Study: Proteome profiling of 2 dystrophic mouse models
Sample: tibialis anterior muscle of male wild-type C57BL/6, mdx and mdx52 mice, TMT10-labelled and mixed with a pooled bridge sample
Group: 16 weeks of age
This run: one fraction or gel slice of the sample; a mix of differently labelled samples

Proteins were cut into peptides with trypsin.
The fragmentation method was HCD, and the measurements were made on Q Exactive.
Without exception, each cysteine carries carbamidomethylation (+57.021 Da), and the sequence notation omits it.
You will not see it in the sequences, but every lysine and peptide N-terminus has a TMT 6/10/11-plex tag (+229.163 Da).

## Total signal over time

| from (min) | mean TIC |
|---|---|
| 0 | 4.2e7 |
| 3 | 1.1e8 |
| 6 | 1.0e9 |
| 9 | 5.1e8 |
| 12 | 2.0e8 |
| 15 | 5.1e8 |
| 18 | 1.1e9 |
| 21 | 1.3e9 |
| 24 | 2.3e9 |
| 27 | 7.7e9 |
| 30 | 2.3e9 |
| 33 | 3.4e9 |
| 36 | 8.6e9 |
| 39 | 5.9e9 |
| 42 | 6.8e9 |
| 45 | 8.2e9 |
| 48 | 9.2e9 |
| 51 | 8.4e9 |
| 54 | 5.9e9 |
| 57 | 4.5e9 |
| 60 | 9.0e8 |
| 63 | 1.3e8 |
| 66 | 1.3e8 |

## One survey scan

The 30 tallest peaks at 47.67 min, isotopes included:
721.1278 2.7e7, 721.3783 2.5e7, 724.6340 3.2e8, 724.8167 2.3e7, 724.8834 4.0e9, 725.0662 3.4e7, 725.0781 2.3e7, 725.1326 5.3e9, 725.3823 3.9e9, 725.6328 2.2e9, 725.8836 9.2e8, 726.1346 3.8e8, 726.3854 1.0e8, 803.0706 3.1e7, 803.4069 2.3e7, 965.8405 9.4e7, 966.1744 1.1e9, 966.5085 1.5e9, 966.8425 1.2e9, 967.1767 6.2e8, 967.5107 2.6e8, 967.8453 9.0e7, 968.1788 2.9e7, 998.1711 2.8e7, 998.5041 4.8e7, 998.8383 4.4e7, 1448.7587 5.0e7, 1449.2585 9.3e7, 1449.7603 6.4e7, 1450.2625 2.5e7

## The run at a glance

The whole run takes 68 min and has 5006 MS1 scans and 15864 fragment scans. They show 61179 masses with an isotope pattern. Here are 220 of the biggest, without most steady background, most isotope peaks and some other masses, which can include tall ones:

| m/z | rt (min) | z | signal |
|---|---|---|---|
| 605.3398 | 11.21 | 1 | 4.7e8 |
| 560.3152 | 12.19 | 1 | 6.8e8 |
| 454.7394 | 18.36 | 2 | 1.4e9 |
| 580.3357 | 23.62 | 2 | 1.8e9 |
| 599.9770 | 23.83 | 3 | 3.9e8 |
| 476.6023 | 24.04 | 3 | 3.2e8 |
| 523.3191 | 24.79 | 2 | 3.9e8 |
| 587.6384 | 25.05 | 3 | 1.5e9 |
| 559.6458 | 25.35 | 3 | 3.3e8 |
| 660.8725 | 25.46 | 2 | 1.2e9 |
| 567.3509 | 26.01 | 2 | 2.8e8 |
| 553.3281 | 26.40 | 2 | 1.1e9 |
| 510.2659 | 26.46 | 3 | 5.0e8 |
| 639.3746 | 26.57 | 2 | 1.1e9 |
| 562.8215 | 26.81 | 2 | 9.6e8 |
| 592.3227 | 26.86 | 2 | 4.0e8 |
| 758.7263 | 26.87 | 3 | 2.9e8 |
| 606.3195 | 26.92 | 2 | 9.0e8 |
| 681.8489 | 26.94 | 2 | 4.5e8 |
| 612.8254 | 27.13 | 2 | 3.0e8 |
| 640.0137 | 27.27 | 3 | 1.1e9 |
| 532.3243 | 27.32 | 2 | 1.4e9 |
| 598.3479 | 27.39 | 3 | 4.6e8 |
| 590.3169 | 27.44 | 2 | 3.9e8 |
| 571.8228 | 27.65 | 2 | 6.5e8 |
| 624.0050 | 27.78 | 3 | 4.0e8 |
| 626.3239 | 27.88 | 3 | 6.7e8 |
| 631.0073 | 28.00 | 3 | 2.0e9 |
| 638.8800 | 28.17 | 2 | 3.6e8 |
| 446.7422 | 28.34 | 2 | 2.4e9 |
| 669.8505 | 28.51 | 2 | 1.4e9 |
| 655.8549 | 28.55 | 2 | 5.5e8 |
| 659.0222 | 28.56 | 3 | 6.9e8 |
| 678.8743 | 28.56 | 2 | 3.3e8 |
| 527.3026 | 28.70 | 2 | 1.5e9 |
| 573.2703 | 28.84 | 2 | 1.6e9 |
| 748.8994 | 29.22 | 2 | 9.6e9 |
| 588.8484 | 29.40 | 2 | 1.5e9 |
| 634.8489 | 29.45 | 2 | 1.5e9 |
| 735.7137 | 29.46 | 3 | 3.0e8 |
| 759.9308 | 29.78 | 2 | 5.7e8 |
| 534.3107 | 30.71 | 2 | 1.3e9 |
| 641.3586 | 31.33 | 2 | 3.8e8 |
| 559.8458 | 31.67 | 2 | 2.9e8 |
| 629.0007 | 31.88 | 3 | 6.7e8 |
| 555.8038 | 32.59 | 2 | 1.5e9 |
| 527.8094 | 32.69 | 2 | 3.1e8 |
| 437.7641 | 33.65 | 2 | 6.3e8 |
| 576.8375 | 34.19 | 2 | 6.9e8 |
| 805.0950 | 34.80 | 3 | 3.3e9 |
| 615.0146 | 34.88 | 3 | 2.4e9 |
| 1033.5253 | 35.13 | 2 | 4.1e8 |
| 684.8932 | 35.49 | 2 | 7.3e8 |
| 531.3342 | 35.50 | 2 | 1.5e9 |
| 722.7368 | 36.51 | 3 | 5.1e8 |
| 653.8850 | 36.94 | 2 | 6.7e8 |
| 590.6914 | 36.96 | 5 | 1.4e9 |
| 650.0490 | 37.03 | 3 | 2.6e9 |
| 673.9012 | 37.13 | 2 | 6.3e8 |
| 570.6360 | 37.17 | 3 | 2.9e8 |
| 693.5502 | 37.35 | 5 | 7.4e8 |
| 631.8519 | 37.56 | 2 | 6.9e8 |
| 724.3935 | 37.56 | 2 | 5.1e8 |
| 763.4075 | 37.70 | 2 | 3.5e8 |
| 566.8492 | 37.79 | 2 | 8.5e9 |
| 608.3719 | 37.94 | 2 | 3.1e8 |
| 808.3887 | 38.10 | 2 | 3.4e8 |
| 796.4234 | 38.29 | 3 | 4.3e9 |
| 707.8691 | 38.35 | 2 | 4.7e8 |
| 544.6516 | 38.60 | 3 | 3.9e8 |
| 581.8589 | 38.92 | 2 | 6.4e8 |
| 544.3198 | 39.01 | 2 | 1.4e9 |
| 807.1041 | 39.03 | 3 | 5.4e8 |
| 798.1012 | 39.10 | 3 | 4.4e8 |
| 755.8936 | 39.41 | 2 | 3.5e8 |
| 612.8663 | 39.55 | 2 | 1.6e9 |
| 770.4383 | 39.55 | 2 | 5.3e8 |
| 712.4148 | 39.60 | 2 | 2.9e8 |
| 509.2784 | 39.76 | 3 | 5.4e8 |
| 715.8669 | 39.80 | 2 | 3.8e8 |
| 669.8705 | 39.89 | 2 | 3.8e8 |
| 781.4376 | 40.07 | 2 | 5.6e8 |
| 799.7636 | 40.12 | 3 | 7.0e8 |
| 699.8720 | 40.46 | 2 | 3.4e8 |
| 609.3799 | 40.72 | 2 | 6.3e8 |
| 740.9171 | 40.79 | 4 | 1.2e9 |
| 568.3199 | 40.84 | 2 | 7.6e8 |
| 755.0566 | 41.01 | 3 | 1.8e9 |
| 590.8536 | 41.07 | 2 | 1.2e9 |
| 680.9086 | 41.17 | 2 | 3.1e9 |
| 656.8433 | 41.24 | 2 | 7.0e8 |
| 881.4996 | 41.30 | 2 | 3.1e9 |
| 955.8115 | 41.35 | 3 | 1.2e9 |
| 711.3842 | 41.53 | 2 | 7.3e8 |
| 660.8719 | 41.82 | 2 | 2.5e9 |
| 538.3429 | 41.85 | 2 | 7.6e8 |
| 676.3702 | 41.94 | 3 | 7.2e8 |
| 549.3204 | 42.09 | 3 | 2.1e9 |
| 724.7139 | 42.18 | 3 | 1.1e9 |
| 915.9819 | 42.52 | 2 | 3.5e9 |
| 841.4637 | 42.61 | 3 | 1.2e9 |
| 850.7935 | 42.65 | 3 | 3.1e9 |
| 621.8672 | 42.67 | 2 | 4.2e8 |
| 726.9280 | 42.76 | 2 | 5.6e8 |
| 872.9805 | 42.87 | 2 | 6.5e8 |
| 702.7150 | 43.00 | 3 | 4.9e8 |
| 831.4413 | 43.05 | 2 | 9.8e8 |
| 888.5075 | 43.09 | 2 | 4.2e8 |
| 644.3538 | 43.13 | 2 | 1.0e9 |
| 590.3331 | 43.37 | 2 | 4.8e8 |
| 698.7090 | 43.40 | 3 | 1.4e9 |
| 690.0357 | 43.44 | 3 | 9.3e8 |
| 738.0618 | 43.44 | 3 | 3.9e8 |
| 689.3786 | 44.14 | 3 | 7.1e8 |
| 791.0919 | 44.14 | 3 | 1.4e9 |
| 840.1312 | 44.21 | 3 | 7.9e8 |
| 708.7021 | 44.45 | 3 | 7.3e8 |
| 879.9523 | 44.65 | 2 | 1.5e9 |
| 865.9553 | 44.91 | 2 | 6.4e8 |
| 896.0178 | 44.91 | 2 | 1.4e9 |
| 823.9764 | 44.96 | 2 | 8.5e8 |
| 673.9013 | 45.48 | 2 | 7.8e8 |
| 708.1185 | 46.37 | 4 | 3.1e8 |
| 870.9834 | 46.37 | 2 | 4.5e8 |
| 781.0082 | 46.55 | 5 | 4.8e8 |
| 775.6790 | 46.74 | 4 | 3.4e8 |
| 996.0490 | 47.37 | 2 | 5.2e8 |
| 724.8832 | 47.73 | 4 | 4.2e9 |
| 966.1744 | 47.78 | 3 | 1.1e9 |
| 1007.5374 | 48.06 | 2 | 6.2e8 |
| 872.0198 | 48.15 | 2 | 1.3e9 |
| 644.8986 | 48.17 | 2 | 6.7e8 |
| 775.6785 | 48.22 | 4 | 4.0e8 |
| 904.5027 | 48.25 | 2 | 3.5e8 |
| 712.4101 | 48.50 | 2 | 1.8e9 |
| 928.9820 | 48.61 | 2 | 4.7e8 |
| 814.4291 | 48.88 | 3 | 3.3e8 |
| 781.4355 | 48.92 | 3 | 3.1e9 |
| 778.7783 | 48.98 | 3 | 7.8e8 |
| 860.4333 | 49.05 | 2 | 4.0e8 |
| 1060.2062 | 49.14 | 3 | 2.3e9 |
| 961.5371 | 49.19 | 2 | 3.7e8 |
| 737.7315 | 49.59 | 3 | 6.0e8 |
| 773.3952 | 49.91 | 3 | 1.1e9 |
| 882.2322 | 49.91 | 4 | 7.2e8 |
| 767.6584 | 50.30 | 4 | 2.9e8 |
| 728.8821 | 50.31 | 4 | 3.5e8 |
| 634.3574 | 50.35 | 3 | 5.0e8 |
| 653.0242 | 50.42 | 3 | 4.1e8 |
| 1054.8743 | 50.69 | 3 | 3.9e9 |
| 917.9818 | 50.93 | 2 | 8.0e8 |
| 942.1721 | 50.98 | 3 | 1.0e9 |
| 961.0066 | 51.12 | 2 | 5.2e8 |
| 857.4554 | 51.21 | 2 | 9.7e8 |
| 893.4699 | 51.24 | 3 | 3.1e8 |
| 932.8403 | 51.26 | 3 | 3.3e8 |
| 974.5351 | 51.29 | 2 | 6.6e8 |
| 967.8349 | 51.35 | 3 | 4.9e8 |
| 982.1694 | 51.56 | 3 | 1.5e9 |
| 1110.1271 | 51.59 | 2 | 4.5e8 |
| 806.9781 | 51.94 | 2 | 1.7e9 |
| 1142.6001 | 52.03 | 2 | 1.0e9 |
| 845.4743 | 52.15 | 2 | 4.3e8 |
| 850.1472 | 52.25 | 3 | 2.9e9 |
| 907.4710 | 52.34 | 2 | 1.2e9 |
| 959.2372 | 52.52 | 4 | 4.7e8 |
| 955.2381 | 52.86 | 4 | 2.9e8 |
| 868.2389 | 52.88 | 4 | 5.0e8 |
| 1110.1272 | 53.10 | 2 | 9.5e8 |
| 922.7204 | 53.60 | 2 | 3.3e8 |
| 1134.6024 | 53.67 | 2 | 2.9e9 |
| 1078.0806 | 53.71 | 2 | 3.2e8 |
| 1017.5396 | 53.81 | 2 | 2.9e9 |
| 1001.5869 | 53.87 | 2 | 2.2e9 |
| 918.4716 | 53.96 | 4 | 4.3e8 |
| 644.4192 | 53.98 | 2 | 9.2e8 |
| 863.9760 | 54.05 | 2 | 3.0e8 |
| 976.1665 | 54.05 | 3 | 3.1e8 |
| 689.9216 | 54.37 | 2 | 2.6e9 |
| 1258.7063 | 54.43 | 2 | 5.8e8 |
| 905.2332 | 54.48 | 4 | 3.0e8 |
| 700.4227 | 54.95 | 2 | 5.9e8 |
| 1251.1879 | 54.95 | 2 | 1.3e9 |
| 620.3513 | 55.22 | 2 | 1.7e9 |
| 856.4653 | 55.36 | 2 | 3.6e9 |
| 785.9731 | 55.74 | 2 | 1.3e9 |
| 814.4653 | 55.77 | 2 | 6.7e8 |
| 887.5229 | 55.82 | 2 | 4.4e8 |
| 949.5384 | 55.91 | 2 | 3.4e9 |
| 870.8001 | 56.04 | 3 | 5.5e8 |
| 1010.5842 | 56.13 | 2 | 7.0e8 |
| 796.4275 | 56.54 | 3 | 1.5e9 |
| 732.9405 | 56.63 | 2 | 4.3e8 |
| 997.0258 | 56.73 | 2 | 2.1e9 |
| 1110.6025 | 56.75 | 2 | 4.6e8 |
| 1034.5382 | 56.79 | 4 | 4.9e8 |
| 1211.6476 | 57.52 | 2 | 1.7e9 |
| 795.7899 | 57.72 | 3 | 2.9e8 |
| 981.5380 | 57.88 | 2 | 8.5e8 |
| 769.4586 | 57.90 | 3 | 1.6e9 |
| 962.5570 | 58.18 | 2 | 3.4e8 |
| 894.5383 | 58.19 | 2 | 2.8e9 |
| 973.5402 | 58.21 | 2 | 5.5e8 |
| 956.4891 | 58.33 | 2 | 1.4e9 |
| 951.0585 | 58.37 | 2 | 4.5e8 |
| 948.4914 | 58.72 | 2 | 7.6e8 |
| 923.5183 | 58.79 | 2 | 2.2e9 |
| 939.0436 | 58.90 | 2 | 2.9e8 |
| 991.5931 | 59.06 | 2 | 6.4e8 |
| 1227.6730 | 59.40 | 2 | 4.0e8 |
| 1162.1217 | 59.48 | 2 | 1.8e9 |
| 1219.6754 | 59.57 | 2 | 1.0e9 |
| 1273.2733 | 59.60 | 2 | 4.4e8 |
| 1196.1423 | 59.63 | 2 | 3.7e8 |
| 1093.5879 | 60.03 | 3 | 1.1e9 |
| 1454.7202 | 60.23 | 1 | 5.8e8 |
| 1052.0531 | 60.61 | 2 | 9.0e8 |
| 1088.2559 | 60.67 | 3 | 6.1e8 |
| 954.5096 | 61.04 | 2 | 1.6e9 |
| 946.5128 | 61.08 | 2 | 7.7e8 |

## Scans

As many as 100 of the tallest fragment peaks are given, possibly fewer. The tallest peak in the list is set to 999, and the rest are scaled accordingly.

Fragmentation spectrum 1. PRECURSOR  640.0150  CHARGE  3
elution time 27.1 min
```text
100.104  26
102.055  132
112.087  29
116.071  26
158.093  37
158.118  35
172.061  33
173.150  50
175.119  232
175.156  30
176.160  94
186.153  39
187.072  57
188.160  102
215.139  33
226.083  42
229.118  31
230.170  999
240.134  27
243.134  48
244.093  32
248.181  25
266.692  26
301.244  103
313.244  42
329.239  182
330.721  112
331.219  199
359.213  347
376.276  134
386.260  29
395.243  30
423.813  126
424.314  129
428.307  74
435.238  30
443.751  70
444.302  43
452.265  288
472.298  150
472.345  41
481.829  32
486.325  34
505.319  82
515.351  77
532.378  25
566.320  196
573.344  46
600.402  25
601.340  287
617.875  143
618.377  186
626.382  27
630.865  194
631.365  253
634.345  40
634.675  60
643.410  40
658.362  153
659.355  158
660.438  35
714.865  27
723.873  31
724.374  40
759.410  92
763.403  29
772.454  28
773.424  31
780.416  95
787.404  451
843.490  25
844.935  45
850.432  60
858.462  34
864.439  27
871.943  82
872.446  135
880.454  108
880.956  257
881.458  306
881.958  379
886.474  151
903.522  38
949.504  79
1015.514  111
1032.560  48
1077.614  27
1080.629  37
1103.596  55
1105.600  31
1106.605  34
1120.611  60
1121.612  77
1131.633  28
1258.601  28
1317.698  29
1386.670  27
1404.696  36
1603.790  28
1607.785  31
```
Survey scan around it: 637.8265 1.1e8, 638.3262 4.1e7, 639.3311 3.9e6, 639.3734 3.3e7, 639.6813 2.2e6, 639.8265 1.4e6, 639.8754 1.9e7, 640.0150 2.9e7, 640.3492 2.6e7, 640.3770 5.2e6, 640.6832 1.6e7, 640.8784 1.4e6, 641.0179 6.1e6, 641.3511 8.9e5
Annotation:
175.119 y1 +R
532.378 y2 +K
266.692 y2^2
660.438 y3 +Q
330.721 y3^2
395.243 y4^2 +E
903.522 y5 +N
452.265 y5^2
1032.560 y6 +E
1131.633 y7 +V
566.320 y7^2
1317.698 y9 +GE
659.355 y9^2
723.873 y10^2 +E
780.416 y11^2 +L
359.213 b1 +E
472.298 b2 +L
601.340 b3 +E
658.362 b4 +G
787.404 b5 +E
886.474 b6 +V
1015.514 b7 +E
1258.601 b9 +NE
1386.670 b10 +Q
158.093 y1-NH3
515.351 y2-NH3
643.410 y3-NH3
772.454 y4-NH3
443.751 y5-NH3^2
714.865 y10-H2O^2
331.219 a1
444.302 a2
573.344 a3
759.410 a5
634.345 precursor-NH3^3
102.055 imm. E
112.087 imm. R-NH3
230.170 tag ion
634.675 precursor-NH3^3+i
724.374 y10^2+i
Proposed sequence: ELEGEVENEQKR
Match probability: 99%
Close rivals: none

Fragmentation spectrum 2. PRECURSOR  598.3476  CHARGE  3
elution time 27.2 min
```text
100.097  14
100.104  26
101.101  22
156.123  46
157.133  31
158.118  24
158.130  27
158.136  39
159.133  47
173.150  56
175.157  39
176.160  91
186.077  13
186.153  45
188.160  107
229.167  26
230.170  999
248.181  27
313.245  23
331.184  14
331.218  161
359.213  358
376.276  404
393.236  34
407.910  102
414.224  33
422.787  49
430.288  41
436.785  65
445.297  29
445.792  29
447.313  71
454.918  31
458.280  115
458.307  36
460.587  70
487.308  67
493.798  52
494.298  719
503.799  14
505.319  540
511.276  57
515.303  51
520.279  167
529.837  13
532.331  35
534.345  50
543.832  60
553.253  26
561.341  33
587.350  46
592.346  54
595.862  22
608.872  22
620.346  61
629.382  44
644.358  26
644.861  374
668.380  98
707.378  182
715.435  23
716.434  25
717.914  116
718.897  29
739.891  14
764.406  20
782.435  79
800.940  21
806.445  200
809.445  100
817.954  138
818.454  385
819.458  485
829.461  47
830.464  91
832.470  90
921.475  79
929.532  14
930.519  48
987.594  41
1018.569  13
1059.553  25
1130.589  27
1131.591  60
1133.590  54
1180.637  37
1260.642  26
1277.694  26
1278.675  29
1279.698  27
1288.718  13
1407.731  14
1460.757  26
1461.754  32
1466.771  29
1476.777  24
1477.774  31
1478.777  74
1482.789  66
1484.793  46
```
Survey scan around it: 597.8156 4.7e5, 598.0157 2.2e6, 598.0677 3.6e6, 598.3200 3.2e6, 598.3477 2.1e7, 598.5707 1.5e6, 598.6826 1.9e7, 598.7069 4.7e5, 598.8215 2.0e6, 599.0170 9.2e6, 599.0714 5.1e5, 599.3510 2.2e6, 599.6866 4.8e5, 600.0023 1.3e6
Annotation:
376.276 y1 +K
505.319 y2 +E
620.346 y3 +D
707.378 y4 +S
806.445 y5 +V
921.475 y6 +D
668.380 y8^2 +GK
717.914 y9^2 +V
359.213 b1 +E
458.280 b2 +V
515.303 b3 +G
436.785 b4^2 +K
987.594 b5 +D
494.298 b5^2
543.832 b6^2 +V
587.350 b7^2 +S
1288.718 b8 +D
644.861 b8^2
331.218 a1
430.288 a2
487.308 a3
592.346 precursor-H2O^3
629.382 internal VGKD
230.170 tag ion
Proposed sequence: EVGKDVSDEK
Match probability: 99%
Close rivals: none

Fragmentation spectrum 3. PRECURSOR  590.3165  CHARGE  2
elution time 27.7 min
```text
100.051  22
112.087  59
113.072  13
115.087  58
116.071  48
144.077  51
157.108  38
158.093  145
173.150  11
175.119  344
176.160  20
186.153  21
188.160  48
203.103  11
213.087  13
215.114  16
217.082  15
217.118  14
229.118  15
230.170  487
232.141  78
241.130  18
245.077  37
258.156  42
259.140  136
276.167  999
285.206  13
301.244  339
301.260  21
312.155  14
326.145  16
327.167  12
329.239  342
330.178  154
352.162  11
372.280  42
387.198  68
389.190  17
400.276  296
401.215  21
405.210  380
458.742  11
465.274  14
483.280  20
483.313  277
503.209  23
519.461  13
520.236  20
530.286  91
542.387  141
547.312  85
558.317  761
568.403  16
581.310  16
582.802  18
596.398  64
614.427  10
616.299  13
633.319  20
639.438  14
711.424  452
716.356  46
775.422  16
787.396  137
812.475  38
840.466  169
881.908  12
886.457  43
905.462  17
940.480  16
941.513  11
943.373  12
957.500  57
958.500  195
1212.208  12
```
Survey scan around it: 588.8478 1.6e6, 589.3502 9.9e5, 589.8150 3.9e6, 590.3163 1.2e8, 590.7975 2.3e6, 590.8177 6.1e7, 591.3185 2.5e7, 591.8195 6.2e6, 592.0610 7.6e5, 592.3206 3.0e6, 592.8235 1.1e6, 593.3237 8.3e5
Annotation:
175.119 y1 +R
276.167 y2 +T
405.210 y3 +E
520.236 y4 +D
633.319 y5 +I
329.239 b1 +V
400.276 b2 +A
547.312 b3 +M[+15.9949]
775.422 b5 +ID
157.108 y1-H2O
158.093 y1-NH3
258.156 y2-H2O
259.140 y2-NH3
387.198 y3-H2O
503.209 y4-NH3
616.299 y5-NH3
716.356 y6-CH4SO
787.396 y7-CH4SO
483.313 b3-CH4SO
596.398 b4-CH4SO
711.424 b5-CH4SO
840.466 b6-CH4SO
886.457 b6-H2O
941.513 b7-CH4SO
301.244 a1
372.280 a2
558.317 precursor-CH4SO^2
581.310 precursor-H2O^2
217.082 internal DE-CO
229.118 internal ID
245.077 internal DE
112.087 imm. R-NH3
230.170 tag ion
Proposed sequence: VAM[+15.9949]IDETR
Match probability: 99%
Close rivals: none

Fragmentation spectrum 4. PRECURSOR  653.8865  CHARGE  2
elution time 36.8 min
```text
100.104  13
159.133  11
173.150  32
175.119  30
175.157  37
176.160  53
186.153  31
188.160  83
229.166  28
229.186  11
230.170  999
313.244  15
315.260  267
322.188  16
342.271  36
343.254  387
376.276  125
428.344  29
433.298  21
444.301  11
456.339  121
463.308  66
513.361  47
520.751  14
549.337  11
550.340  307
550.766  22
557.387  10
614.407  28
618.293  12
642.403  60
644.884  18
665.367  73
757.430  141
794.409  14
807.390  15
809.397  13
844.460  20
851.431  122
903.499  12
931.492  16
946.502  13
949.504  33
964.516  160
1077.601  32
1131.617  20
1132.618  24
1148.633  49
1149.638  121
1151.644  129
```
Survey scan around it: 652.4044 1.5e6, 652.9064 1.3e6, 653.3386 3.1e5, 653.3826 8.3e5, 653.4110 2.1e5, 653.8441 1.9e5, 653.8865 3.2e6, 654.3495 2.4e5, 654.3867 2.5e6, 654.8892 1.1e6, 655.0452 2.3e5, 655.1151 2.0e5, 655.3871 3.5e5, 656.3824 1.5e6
Annotation:
376.276 y1 +K
463.308 y2 +S
550.340 y3 +S
665.367 y4 +D
794.409 y5 +E
851.431 y6 +G
964.516 y7 +L
343.254 b1 +I
456.339 b2 +L
513.361 b3 +G
642.403 b4 +E
757.430 b5 +D
844.460 b6 +S
931.492 b7 +S
946.502 y7-H2O
315.260 a1
428.344 a2
614.407 a4
903.499 a7
644.884 precursor-H2O^2
230.170 tag ion
Proposed sequence: ILGEDSSK
Match probability: 99%
Close rivals: none

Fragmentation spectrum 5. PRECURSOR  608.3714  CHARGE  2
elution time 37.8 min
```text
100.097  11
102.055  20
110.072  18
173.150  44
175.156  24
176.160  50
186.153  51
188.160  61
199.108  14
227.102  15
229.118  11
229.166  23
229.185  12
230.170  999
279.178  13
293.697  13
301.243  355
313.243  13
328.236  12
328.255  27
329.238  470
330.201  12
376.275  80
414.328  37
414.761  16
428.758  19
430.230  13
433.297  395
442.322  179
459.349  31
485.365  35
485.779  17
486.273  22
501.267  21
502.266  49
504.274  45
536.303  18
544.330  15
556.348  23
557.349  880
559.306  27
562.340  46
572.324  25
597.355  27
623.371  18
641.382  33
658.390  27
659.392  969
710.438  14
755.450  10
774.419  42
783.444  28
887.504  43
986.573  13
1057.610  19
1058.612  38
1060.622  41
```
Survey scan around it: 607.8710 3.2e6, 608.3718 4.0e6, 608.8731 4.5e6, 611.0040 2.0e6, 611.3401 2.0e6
Annotation:
376.275 y1 +K
433.297 y2 +G
562.340 y3 +E
659.392 y4 +P
330.201 y4^2
774.419 y5 +D
887.504 y6 +L
329.238 b1 +V
442.322 b2 +L
557.349 b3 +D
783.444 b5 +PE
544.330 y3-H2O
641.382 y4-H2O
301.243 a1
414.328 a2
755.450 a5
199.108 internal PE-CO
227.102 internal PE
229.118 internal LD
102.055 imm. E
230.170 tag ion
Proposed sequence: VLDPEGK
Match probability: 99%
Close rivals: none

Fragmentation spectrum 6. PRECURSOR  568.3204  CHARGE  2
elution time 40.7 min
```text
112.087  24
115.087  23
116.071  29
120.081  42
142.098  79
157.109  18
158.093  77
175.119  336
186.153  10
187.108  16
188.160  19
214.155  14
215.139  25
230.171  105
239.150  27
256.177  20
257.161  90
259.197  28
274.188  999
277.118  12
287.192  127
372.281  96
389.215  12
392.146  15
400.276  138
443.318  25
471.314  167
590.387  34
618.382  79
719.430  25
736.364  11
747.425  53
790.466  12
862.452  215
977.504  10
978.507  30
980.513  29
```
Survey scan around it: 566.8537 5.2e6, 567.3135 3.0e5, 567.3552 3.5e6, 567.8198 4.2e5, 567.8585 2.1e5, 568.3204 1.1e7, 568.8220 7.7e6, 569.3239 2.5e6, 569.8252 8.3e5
Annotation:
175.119 y1 +R
274.188 y2 +V
389.215 y3 +D
736.364 y6 +AFE
287.192 b1 +G
400.276 b2 +I
471.314 b3 +A
618.382 b4 +F
747.425 b5 +E
862.452 b6 +D
157.109 y1-H2O
158.093 y1-NH3
256.177 y2-H2O
257.161 y2-NH3
259.197 a1
372.281 a2
443.318 a3
590.387 a4
719.430 a5
277.118 internal FE
392.146 internal FED
112.087 imm. R-NH3
120.081 imm. F
230.171 tag ion
Proposed sequence: GIAFEDVR
Match probability: 99%
Close rivals: none

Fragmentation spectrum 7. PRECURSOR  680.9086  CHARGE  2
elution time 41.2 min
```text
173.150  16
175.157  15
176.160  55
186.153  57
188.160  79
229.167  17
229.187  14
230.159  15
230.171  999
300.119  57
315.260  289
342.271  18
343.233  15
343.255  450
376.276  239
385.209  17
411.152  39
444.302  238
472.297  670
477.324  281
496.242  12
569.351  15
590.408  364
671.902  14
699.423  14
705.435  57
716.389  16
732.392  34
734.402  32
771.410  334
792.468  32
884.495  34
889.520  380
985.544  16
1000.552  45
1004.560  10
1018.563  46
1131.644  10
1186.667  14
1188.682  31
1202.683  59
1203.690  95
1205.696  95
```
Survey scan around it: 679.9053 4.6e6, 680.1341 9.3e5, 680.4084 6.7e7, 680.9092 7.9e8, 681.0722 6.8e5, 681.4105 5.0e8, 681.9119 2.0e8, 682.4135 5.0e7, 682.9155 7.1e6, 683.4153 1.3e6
Annotation:
376.276 y1 +K
477.324 y2 +T
590.408 y3 +I
705.435 y4 +D
792.468 y5 +S
889.520 y6 +P
1018.563 y7 +E
343.255 b1 +L
472.297 b2 +E
569.351 b3 +P
771.410 b5 +SD
884.495 b6 +I
985.544 b7 +T
1000.552 y7-H2O
315.260 a1
444.302 a2
671.902 precursor-H2O^2
300.119 internal PSD
230.171 tag ion
Proposed sequence: LEPSDITK
Match probability: 99%
Close rivals: none

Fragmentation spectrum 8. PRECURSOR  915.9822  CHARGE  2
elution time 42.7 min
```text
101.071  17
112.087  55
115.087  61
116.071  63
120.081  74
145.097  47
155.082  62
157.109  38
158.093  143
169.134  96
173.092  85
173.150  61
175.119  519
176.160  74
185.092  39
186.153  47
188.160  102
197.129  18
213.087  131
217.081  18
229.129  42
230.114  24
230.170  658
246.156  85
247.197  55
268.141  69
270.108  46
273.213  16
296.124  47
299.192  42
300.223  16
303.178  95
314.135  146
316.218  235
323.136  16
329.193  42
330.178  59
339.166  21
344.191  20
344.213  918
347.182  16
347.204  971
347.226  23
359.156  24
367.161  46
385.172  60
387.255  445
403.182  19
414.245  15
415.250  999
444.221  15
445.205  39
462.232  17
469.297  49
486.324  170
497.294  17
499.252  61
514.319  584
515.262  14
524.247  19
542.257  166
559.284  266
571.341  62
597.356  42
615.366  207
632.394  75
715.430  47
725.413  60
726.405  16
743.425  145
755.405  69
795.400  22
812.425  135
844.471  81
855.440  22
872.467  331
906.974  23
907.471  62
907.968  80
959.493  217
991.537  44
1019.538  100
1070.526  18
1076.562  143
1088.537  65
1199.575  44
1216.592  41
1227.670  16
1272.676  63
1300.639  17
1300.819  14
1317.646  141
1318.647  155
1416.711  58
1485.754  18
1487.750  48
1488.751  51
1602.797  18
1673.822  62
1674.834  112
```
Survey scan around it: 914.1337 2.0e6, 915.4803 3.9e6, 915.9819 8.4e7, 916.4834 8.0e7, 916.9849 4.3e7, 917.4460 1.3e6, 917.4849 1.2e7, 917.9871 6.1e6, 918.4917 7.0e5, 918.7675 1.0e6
Annotation:
175.119 y1 +R
246.156 y2 +A
347.204 y3 +T
462.232 y4 +D
559.284 y5 +P
755.405 y7 +PV
812.425 y8 +G
959.493 y9 +F
1088.537 y10 +E
1216.592 y11 +Q
1317.646 y12 +T
1416.711 y13 +V
1487.750 y14 +A
344.213 b1 +N
415.250 b2 +A
514.319 b3 +V
615.366 b4 +T
743.425 b5 +Q
872.467 b6 +E
1019.538 b7 +F
1076.562 b8 +G
1272.676 b10 +PV
157.109 y1-H2O
158.093 y1-NH3
229.129 y2-NH3
329.193 y3-H2O
330.178 y3-NH3
444.221 y4-H2O
445.205 y4-NH3
542.257 y5-NH3
795.400 y8-NH3
1070.526 y10-H2O
1199.575 y11-NH3
497.294 b3-NH3
597.356 b4-H2O
725.413 b5-H2O
726.405 b5-NH3
855.440 b6-NH3
316.218 a1
387.255 a2
486.324 a3
715.430 a5
844.471 a6
991.537 a7
906.974 precursor-H2O^2
907.471 precursor-NH3^2
145.097 internal TA-CO
155.082 internal GP
169.134 internal PV-CO
173.092 internal TA
185.092 internal PD-CO
197.129 internal PV
213.087 internal PD
217.081 internal DT
230.114 internal TQ
296.124 internal PDT-H2O
314.135 internal PDT
359.156 internal TQE
385.172 internal PDTA
101.071 imm. Q
112.087 imm. R-NH3
120.081 imm. F
230.170 tag ion
907.968 precursor-NH3^2+i
1318.647 y12+i
1488.751 y14+i
Proposed sequence: NAVTQEFGPVPDTAR
Match probability: 99%
Close rivals: none

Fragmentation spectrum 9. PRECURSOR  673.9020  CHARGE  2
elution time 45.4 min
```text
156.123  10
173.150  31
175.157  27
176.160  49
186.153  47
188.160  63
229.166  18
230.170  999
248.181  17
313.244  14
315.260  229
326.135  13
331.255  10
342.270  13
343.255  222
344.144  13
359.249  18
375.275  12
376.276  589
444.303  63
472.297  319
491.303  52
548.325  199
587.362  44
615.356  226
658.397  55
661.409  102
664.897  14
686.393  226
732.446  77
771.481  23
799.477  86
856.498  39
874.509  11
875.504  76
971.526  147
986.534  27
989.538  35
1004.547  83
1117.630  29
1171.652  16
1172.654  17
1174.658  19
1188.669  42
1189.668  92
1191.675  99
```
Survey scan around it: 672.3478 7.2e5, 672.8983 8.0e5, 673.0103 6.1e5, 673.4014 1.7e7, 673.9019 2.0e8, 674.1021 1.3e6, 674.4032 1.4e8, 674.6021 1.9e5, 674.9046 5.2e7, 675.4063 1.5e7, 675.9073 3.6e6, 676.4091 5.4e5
Annotation:
376.276 y1 +K
491.303 y2 +D
548.325 y3 +G
661.409 y4 +L
732.446 y5 +A
875.504 y6 +E[+14.0157]
1004.547 y7 +E
343.255 b1 +I
472.297 b2 +E
615.356 b3 +E[+14.0157]
686.393 b4 +A
799.477 b5 +L
856.498 b6 +G
971.526 b7 +D
359.249 y1-NH3
986.534 y7-H2O
315.260 a1
444.303 a2
587.362 a3
658.397 a4
771.481 a5
664.897 precursor-H2O^2
326.135 internal EE[+14.0157]A-H2O
344.144 internal EE[+14.0157]A
230.170 tag ion
Proposed sequence: IEE[+14.0157]ALGDK
Match probability: 90%
Close rivals: none

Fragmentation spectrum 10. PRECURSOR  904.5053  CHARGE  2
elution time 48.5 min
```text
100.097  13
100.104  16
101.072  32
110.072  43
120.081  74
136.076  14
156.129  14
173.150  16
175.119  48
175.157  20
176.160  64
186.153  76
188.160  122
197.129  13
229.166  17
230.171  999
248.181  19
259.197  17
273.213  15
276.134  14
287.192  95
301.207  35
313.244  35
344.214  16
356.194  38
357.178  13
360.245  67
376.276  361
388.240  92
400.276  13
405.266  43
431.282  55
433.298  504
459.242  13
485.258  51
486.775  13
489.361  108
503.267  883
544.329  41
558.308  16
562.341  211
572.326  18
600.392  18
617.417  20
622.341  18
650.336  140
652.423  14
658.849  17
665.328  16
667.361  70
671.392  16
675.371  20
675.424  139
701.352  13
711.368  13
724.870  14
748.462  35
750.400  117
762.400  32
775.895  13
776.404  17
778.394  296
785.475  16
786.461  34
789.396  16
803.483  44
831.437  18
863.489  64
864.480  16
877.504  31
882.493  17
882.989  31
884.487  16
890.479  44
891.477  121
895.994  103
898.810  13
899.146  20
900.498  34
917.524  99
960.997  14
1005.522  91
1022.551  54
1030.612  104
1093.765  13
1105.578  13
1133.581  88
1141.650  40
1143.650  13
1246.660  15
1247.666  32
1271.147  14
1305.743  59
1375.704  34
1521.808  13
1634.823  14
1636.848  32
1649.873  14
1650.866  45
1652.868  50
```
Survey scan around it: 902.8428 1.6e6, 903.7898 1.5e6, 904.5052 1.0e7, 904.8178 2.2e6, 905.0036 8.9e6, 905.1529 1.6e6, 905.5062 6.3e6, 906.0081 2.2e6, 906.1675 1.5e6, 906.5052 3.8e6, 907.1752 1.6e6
Annotation:
376.276 y1 +K
433.298 y2 +G
562.341 y3 +E
675.424 y4 +L
803.483 y5 +Q
917.524 y6 +N
1030.612 y7 +L
1305.743 y9 +FQ
1521.808 y11 +TD
287.192 b1 +G
388.240 b2 +T
503.267 b3 +D
650.336 b4 +F
778.394 b5 +Q
891.477 b6 +L
1005.522 b7 +N
1133.581 b8 +Q
1246.660 b9 +L
1375.704 b10 +E
544.329 y3-H2O
785.475 y5-H2O
786.461 y5-NH3
900.498 y6-NH3
1141.650 y8-NH3
485.258 b3-H2O
259.197 a1
360.245 a2
622.341 a4
750.400 a5
863.489 a6
1105.578 a8
895.994 precursor-NH3^2
276.134 internal FQ
356.194 internal QLN
101.072 imm. Q
120.081 imm. F
230.171 tag ion
Proposed sequence: GTDFQLNQLEGK
Match probability: 99%
Close rivals: none

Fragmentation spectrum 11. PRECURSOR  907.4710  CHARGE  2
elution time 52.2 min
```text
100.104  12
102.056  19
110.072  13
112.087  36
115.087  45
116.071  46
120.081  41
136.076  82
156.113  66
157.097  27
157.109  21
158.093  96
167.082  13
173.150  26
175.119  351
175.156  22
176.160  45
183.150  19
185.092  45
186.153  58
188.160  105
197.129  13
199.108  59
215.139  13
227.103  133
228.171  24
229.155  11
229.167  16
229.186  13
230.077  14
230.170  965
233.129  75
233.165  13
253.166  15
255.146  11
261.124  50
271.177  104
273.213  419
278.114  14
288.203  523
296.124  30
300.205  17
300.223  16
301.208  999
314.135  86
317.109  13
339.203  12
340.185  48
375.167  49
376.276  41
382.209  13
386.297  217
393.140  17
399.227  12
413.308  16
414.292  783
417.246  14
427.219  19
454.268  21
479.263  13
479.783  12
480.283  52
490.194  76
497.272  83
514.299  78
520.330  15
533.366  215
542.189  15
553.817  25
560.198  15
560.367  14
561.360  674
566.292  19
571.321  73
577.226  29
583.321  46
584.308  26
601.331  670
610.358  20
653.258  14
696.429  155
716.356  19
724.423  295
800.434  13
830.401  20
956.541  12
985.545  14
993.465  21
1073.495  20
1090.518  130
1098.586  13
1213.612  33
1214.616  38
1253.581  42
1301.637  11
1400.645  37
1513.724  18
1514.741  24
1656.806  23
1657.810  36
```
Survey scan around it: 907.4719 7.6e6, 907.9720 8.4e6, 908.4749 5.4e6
Annotation:
175.119 y1 +R
288.203 y2 +L
417.246 y3 +E
514.299 y4 +P
601.331 y5 +S
716.356 y6 +D
830.401 y7 +N
993.465 y8 +Y
1090.518 y9 +P
1253.581 y10 +Y
1400.645 y11 +F
1513.724 y12 +L
301.208 b1 +A
414.292 b2 +L
561.360 b3 +F
724.423 b4 +Y
1098.586 b7 +PYN
1213.612 b8 +D
157.109 y1-H2O
158.093 y1-NH3
271.177 y2-NH3
497.272 y4-NH3
583.321 y5-H2O
584.308 y5-NH3
1073.495 y9-NH3
273.213 a1
386.297 a2
533.366 a3
696.429 a4
157.097 internal SP-CO
167.082 internal SP-H2O
185.092 internal SP
199.108 internal PE-CO
227.103 internal PE
230.077 internal ND
233.129 internal YP-CO
261.124 internal YP
278.114 internal YN
296.124 internal SPE-H2O
314.135 internal SPE
317.109 internal NDS
340.185 internal PEL
375.167 internal PYN
393.140 internal YND
427.219 internal SPEL
490.194 internal PYND
577.226 internal PYNDS
102.056 imm. E
112.087 imm. R-NH3
120.081 imm. F
136.076 imm. Y
230.170 tag ion
1214.616 b8+i
Proposed sequence: ALFYPYNDSPELR
Match probability: 99%
Close rivals: none

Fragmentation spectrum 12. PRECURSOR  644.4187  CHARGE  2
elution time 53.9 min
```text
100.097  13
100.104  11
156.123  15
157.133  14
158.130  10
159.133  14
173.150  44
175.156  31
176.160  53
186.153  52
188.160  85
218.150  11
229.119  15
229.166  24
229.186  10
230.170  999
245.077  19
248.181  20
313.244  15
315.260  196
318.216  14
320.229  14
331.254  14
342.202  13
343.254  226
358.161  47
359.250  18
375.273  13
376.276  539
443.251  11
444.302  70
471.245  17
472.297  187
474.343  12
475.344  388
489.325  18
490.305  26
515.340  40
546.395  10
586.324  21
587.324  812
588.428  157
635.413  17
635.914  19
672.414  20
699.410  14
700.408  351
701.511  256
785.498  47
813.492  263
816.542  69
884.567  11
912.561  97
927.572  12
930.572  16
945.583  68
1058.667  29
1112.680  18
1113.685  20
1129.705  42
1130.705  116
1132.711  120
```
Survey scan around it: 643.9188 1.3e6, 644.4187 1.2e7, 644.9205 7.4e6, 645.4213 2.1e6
Annotation:
376.276 y1 +K
475.344 y2 +V
588.428 y3 +I
701.511 y4 +L
816.542 y5 +D
945.583 y6 +E
343.254 b1 +L
472.297 b2 +E
587.324 b3 +D
700.408 b4 +L
813.492 b5 +I
912.561 b6 +V
359.250 y1-NH3
927.572 y6-H2O
315.260 a1
444.302 a2
672.414 a4
785.498 a5
884.567 a6
635.413 precursor-H2O^2
229.119 internal DL
245.077 internal ED
342.202 internal DLI
358.161 internal EDL
471.245 internal EDLI
230.170 tag ion
635.914 precursor-H2O^2+i
Proposed sequence: LEDLIVK
Match probability: 99%
Close rivals: none

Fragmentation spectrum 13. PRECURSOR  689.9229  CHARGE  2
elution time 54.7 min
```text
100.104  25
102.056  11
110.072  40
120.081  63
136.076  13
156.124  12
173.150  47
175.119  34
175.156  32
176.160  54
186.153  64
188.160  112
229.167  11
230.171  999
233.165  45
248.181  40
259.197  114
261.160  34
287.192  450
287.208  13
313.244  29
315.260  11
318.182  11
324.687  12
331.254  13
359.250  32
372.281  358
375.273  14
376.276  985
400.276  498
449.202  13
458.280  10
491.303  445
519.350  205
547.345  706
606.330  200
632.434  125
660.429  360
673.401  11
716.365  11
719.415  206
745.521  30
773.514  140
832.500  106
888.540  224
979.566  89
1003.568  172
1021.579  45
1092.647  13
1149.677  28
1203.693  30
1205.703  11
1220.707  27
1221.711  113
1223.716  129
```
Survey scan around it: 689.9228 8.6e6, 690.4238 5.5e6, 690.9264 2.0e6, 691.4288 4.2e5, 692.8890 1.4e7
Annotation:
376.276 y1 +K
491.303 y2 +D
606.330 y3 +D
719.415 y4 +I
832.500 y5 +I
979.566 y6 +F
1092.647 y7 +L
287.192 b1 +G
400.276 b2 +L
547.345 b3 +F
660.429 b4 +I
773.514 b5 +I
888.540 b6 +D
1003.568 b7 +D
359.250 y1-NH3
259.197 a1
372.281 a2
519.350 a3
632.434 a4
745.521 a5
233.165 internal LF-CO
261.160 internal LF
120.081 imm. F
230.171 tag ion
Proposed sequence: GLFIIDDK
Match probability: 99%
Close rivals: none

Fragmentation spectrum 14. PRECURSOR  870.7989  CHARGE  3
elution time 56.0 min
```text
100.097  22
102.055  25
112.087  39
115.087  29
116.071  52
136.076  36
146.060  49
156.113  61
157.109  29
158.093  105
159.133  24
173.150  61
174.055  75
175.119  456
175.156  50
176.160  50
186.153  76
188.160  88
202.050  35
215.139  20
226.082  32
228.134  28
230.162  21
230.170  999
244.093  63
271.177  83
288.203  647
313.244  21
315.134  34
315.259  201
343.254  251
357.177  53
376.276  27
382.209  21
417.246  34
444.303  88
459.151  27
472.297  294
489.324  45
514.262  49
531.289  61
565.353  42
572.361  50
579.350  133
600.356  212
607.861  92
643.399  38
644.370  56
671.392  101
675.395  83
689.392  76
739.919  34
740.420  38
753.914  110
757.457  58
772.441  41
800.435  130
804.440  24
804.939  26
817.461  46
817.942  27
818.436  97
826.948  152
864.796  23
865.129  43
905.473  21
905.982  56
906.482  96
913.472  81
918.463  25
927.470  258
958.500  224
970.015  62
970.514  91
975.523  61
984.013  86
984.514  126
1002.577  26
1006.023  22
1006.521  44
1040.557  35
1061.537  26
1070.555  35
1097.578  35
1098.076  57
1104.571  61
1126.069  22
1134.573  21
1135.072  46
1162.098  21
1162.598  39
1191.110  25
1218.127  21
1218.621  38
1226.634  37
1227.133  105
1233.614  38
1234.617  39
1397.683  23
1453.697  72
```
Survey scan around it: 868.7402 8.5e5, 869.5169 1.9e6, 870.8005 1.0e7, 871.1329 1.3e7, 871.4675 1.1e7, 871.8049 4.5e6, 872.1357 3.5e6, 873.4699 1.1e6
Annotation:
175.119 y1 +R
288.203 y2 +I
417.246 y3 +E
531.289 y4 +N
644.370 y5 +L
757.457 y6 +L
975.523 y7 +W[+31.9898]
1104.571 y8 +E
1233.614 y9 +E
1453.697 y11 +GY
905.982 y12^2 +K
1006.023 y14^2 +AE
1134.573 y16^2 +EQ
343.254 b1 +L
472.297 b2 +E
600.356 b3 +Q
671.392 b4 +A
800.435 b5 +E
579.350 b6^2 +K
607.861 b7^2 +G
689.392 b8^2 +Y
753.914 b9^2 +E
818.436 b10^2 +E
927.470 b11^2 +W[+31.9898]
984.013 b12^2 +L
1040.557 b13^2 +L
1097.578 b14^2 +N
1162.098 b15^2 +E
157.109 y1-H2O
158.093 y1-NH3
271.177 y2-NH3
514.262 y4-NH3
958.500 y7-NH3
1061.537 y15-NH3^2
1126.069 y16-NH3^2
918.463 b11-H2O^2
315.259 a1
444.303 a2
572.361 a3
643.399 a4
772.441 a5
864.796 precursor-H2O^3
865.129 precursor-NH3^3
226.082 internal NE-H2O
228.134 internal LN
244.093 internal NE
357.177 internal LNE
102.055 imm. E
112.087 imm. R-NH3
136.076 imm. Y
230.170 tag ion
906.482 y12^2+i
984.514 b12^2+i
1006.521 y14^2+i
1098.076 b14^2+i
1135.072 y16^2+i
1162.598 b15^2+i
1234.617 y9+i
Proposed sequence: LEQAEKGYEEW[+31.9898]LLNEIR
Match probability: 90%
Close rivals: none

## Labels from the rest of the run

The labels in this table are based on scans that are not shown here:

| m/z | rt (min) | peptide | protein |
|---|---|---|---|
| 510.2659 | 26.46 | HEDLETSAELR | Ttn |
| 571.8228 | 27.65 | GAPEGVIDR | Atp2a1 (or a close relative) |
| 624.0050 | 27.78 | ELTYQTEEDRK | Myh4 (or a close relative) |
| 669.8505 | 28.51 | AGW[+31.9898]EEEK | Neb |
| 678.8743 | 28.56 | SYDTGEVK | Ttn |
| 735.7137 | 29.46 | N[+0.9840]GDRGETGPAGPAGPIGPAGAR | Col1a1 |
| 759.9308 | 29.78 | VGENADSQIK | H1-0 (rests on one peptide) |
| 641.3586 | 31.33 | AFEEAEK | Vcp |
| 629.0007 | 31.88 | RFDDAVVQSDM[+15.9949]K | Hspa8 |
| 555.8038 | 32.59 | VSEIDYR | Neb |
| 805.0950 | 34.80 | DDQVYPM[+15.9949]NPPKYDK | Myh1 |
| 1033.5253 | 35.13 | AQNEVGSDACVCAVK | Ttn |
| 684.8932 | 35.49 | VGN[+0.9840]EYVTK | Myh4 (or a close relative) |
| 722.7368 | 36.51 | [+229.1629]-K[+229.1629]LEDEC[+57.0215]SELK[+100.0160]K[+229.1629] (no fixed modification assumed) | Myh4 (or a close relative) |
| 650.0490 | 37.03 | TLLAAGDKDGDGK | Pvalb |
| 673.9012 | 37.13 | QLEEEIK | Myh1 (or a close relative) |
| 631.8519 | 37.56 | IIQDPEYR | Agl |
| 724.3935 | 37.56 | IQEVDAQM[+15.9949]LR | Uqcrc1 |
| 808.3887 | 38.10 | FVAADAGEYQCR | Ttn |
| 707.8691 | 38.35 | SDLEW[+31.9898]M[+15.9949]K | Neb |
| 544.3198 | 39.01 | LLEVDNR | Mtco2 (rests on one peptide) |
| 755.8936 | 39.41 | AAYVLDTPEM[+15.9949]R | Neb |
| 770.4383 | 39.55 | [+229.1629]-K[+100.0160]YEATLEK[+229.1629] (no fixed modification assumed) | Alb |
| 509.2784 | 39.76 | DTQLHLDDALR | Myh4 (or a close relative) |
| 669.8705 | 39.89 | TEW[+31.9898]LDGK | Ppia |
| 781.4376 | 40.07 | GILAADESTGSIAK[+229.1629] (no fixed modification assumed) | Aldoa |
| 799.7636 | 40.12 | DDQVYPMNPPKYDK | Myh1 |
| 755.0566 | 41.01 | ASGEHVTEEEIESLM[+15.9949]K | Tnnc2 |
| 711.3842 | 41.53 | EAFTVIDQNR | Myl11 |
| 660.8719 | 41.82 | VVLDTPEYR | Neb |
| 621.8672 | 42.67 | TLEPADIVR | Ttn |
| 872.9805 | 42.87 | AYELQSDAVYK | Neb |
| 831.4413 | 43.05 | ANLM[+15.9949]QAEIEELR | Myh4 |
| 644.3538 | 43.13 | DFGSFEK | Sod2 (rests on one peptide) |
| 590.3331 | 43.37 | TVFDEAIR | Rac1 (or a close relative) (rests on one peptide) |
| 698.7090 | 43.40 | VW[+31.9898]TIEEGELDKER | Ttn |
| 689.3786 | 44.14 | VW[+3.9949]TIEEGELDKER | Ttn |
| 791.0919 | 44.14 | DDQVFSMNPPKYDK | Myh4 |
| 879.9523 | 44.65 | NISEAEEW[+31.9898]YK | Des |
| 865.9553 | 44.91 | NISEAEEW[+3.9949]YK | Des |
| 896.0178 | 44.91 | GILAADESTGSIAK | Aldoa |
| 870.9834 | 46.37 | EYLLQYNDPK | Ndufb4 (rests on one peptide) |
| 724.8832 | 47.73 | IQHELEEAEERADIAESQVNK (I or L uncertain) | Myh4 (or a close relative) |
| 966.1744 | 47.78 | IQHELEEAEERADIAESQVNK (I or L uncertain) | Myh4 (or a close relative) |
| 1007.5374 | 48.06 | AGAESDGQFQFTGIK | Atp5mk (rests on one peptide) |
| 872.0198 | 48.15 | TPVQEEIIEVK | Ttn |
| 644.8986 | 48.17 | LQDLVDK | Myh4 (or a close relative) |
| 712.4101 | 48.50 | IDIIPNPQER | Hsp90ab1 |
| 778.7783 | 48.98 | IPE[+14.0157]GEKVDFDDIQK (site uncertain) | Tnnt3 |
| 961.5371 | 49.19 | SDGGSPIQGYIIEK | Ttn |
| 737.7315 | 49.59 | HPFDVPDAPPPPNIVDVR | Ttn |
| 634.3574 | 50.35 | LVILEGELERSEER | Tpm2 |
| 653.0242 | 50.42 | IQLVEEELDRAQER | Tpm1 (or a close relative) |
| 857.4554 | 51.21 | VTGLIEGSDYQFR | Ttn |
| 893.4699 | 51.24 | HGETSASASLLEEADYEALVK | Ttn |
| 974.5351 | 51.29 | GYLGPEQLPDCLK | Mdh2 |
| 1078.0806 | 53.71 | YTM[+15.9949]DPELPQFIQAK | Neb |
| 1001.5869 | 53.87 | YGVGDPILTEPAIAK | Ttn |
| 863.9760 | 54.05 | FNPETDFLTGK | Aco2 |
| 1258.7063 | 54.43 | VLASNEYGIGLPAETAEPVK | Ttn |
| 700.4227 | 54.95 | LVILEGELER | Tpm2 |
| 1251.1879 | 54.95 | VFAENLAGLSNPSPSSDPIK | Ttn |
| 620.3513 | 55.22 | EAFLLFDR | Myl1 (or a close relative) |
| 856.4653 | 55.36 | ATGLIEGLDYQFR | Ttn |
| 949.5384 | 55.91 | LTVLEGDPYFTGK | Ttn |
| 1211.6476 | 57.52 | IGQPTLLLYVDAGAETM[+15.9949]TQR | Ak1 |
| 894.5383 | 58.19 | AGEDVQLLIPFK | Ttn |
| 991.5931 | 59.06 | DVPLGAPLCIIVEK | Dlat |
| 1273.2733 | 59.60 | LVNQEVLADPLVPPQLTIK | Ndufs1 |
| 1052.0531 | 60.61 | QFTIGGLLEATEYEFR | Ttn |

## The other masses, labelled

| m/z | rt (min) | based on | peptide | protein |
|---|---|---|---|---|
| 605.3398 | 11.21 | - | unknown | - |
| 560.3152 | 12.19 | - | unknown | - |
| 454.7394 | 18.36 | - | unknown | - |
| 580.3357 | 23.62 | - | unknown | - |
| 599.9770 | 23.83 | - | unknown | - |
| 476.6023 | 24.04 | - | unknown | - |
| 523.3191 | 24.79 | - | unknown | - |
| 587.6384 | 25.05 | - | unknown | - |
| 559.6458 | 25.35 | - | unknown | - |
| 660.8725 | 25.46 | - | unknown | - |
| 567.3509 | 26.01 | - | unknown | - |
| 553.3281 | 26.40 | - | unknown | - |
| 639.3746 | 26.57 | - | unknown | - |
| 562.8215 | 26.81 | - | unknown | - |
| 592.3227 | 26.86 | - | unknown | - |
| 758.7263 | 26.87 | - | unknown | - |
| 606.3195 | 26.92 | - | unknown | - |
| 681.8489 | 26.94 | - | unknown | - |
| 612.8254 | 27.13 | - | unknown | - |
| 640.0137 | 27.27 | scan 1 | ELEGEVENEQKR | Myh1 (or a close relative) |
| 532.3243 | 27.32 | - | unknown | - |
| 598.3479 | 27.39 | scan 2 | EVGKDVSDEK | Cs |
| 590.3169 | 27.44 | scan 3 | VAM[+15.9949]IDETR | Immt |
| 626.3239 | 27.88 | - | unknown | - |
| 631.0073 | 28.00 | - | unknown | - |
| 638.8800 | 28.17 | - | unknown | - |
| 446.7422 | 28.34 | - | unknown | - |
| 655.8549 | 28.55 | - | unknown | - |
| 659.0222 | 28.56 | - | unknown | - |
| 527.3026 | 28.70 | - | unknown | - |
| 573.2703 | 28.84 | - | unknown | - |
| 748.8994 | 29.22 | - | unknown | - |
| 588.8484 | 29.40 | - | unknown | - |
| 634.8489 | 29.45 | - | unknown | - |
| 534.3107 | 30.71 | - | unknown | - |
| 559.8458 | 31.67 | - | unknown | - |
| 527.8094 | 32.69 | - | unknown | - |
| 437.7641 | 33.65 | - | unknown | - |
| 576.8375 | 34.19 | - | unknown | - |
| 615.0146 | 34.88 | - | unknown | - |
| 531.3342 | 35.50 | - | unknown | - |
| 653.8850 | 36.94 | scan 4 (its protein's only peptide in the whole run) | ILGEDSSK | Serpinb6 (rests on one peptide) |
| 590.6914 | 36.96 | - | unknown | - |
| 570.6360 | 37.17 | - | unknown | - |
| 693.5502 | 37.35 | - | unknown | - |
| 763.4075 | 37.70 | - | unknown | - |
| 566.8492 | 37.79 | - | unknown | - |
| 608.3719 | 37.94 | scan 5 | VLDPEGK | Myl11 (or a close relative) |
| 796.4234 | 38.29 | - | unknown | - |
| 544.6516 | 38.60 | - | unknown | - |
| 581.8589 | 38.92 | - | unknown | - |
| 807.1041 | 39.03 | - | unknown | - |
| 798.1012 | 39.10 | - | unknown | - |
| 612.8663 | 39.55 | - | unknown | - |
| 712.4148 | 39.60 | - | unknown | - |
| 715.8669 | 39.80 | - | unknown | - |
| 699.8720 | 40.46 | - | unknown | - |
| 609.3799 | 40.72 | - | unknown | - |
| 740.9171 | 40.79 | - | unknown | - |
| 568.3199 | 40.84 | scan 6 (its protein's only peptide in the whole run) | GIAFEDVR | Acadm (rests on one peptide) |
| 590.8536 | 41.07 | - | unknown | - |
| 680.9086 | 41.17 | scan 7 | LEPSDITK | Ttn |
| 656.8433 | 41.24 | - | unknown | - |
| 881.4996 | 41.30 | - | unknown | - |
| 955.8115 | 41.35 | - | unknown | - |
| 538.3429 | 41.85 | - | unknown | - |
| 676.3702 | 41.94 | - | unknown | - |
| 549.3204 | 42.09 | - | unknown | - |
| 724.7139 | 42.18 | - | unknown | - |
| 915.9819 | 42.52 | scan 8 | NAVTQEFGPVPDTAR | Aco2 |
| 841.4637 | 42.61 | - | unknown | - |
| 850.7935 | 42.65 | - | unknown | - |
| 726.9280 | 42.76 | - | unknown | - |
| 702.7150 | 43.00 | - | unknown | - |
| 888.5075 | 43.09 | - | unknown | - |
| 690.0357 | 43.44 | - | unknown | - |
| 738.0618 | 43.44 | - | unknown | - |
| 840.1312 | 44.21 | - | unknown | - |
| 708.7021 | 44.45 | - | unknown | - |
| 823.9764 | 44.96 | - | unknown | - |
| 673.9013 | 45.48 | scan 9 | IEE[+14.0157]ALGDK | Eno3 |
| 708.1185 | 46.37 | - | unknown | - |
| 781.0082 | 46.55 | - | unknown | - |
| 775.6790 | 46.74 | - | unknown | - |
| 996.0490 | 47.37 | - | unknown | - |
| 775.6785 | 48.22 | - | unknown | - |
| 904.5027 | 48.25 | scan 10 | GTDFQLNQLEGK | Tf |
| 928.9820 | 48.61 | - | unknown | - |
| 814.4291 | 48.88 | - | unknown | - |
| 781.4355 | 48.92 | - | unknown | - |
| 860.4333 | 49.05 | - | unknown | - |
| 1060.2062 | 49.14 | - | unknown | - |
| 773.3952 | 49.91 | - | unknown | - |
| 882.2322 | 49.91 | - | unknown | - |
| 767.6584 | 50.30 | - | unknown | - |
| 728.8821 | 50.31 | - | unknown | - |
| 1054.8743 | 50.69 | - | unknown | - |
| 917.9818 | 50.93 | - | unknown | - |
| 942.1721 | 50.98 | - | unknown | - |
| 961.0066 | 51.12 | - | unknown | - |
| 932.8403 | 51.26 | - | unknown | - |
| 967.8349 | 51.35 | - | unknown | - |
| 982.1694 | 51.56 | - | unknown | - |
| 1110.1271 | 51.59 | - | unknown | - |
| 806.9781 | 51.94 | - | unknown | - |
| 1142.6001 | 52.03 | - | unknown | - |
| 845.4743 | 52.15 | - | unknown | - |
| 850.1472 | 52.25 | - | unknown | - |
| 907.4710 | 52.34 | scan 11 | ALFYPYNDSPELR | Neb |
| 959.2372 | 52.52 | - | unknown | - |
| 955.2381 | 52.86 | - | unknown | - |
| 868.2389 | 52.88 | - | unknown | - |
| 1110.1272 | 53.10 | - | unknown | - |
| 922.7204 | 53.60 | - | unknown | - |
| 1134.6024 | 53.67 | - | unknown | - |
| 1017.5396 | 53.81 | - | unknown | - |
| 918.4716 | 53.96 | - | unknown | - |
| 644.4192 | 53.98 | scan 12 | LEDLIVK | Acat1 |
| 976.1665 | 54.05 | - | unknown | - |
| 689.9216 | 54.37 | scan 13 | GLFIIDDK | Prdx1 (or a close relative) |
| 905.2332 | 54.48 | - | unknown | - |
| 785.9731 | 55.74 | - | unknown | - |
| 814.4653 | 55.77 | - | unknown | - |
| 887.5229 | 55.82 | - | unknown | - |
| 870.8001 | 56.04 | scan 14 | LEQAEKGYEEW[+31.9898]LLNEIR | Actn2 (or a close relative) |
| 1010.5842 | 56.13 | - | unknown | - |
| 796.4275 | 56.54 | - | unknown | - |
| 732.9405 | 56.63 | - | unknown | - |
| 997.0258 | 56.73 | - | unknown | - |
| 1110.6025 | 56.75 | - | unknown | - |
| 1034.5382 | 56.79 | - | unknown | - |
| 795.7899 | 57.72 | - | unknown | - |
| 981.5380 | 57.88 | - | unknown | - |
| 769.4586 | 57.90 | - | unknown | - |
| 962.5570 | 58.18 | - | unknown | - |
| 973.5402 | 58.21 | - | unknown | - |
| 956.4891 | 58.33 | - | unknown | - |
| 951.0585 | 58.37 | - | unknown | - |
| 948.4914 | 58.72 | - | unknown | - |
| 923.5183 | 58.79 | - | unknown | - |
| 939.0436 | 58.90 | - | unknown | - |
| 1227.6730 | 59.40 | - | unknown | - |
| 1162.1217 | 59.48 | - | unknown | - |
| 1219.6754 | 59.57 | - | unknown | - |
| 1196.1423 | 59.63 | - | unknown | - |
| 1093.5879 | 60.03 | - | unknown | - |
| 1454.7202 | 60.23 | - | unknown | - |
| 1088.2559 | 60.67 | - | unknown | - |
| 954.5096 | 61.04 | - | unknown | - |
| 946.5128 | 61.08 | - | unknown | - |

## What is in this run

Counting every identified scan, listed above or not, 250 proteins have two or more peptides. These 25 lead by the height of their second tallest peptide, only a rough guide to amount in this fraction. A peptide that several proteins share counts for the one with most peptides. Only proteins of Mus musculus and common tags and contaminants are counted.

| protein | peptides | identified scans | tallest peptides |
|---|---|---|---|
| Titin (Ttn, A2ASS6) | 235 | 299 | 3.6e9 3.4e9 3.1e9 |
| Nebulin (Neb, A0A571BF58) | 67 | 88 | 2.5e9 1.5e9 1.4e9 |
| Myosin-4 (Myh4, Q5SX39) | 92 | 180 | 1.4e9 1.1e9 9.8e8 |
| Myosin-1 (Myh1, Q5SX40) | 28 | 57 | 3.3e9 1.1e9 7.4e8 |
| Tropomyosin beta chain (Tpm2, P58774) | 13 | 18 | 5.9e8 5.0e8 1.1e8 |
| Troponin C, skeletal muscle (Tnnc2, P20801) | 7 | 16 | 1.8e9 4.2e8 1.2e8 |
| Myosin regulatory light chain 11 (Myl11, P97457) | 15 | 25 | 7.3e8 3.1e8 1.7e8 |
| Aconitate hydratase, mitochondrial (Aco2, Q99KI0) | 9 | 14 | 3.5e9 3.0e8 3.1e7 |
| Myosin light chain 1/3, skeletal muscle isoform (Myl1, P05977) | 11 | 14 | 1.7e9 2.8e8 2.9e7 |
| Sarcoplasmic/endoplasmic reticulum calcium ATPase 1 (Atp2a1, Q8R429) | 21 | 36 | 6.5e8 2.6e8 2.1e8 |
| Troponin T, fast skeletal muscle (Tnnt3, Q9QZ47) | 9 | 13 | 7.8e8 2.4e8 7.1e7 |
| Actin, alpha skeletal muscle (Acta1, P68134) | 10 | 15 | 4.1e8 2.2e8 2.0e8 |
| Tropomyosin alpha-1 chain (Tpm1, P58771) | 25 | 34 | 4.1e8 1.9e8 1.6e8 |
| Plectin (Plec, Q9QXS1) | 19 | 22 | 2.3e8 1.9e8 6.2e7 |
| Desmin (Des, P31001) | 10 | 16 | 1.5e9 1.9e8 1.4e8 |
| Fructose-bisphosphate aldolase A (Aldoa, P05064) | 12 | 14 | 1.4e9 1.8e8 4.7e7 |
| Beta-enolase (Eno3, P21550) | 8 | 17 | 7.8e8 1.6e8 1.1e8 |
| Basement membrane-specific heparan sulfate proteoglycan core protein (Hspg2, Q05793) | 4 | 5 | 1.8e8 1.5e8 1.4e7 |
| ATP synthase F(1) complex subunit alpha, mitochondrial (Atp5f1a, Q03265) | 6 | 11 | 1.5e8 1.3e8 8.4e7 |
| Glycogen debranching enzyme (Agl, F8VPN4) | 7 | 8 | 6.9e8 1.3e8 1.1e8 |
| Transitional endoplasmic reticulum ATPase (Vcp, Q01853) | 5 | 6 | 3.8e8 1.2e8 1.3e7 |
| Electron transfer flavoprotein-ubiquinone oxidoreductase, mitochondrial (Etfdh, Q921G7) | 2 | 4 | 2.4e8 1.2e8 |
| Glycogen phosphorylase, muscle form (Pygm, Q9WUB3) | 13 | 14 | 1.4e8 1.0e8 7.2e7 |
| Ryanodine receptor 1 (Ryr1, E9PZQ0) | 15 | 22 | 1.8e8 9.6e7 4.3e7 |
| ATP synthase F(1) complex catalytic subunit beta, mitochondrial (Atp5f1b, P56480) | 6 | 9 | 3.9e8 8.8e7 2.6e7 |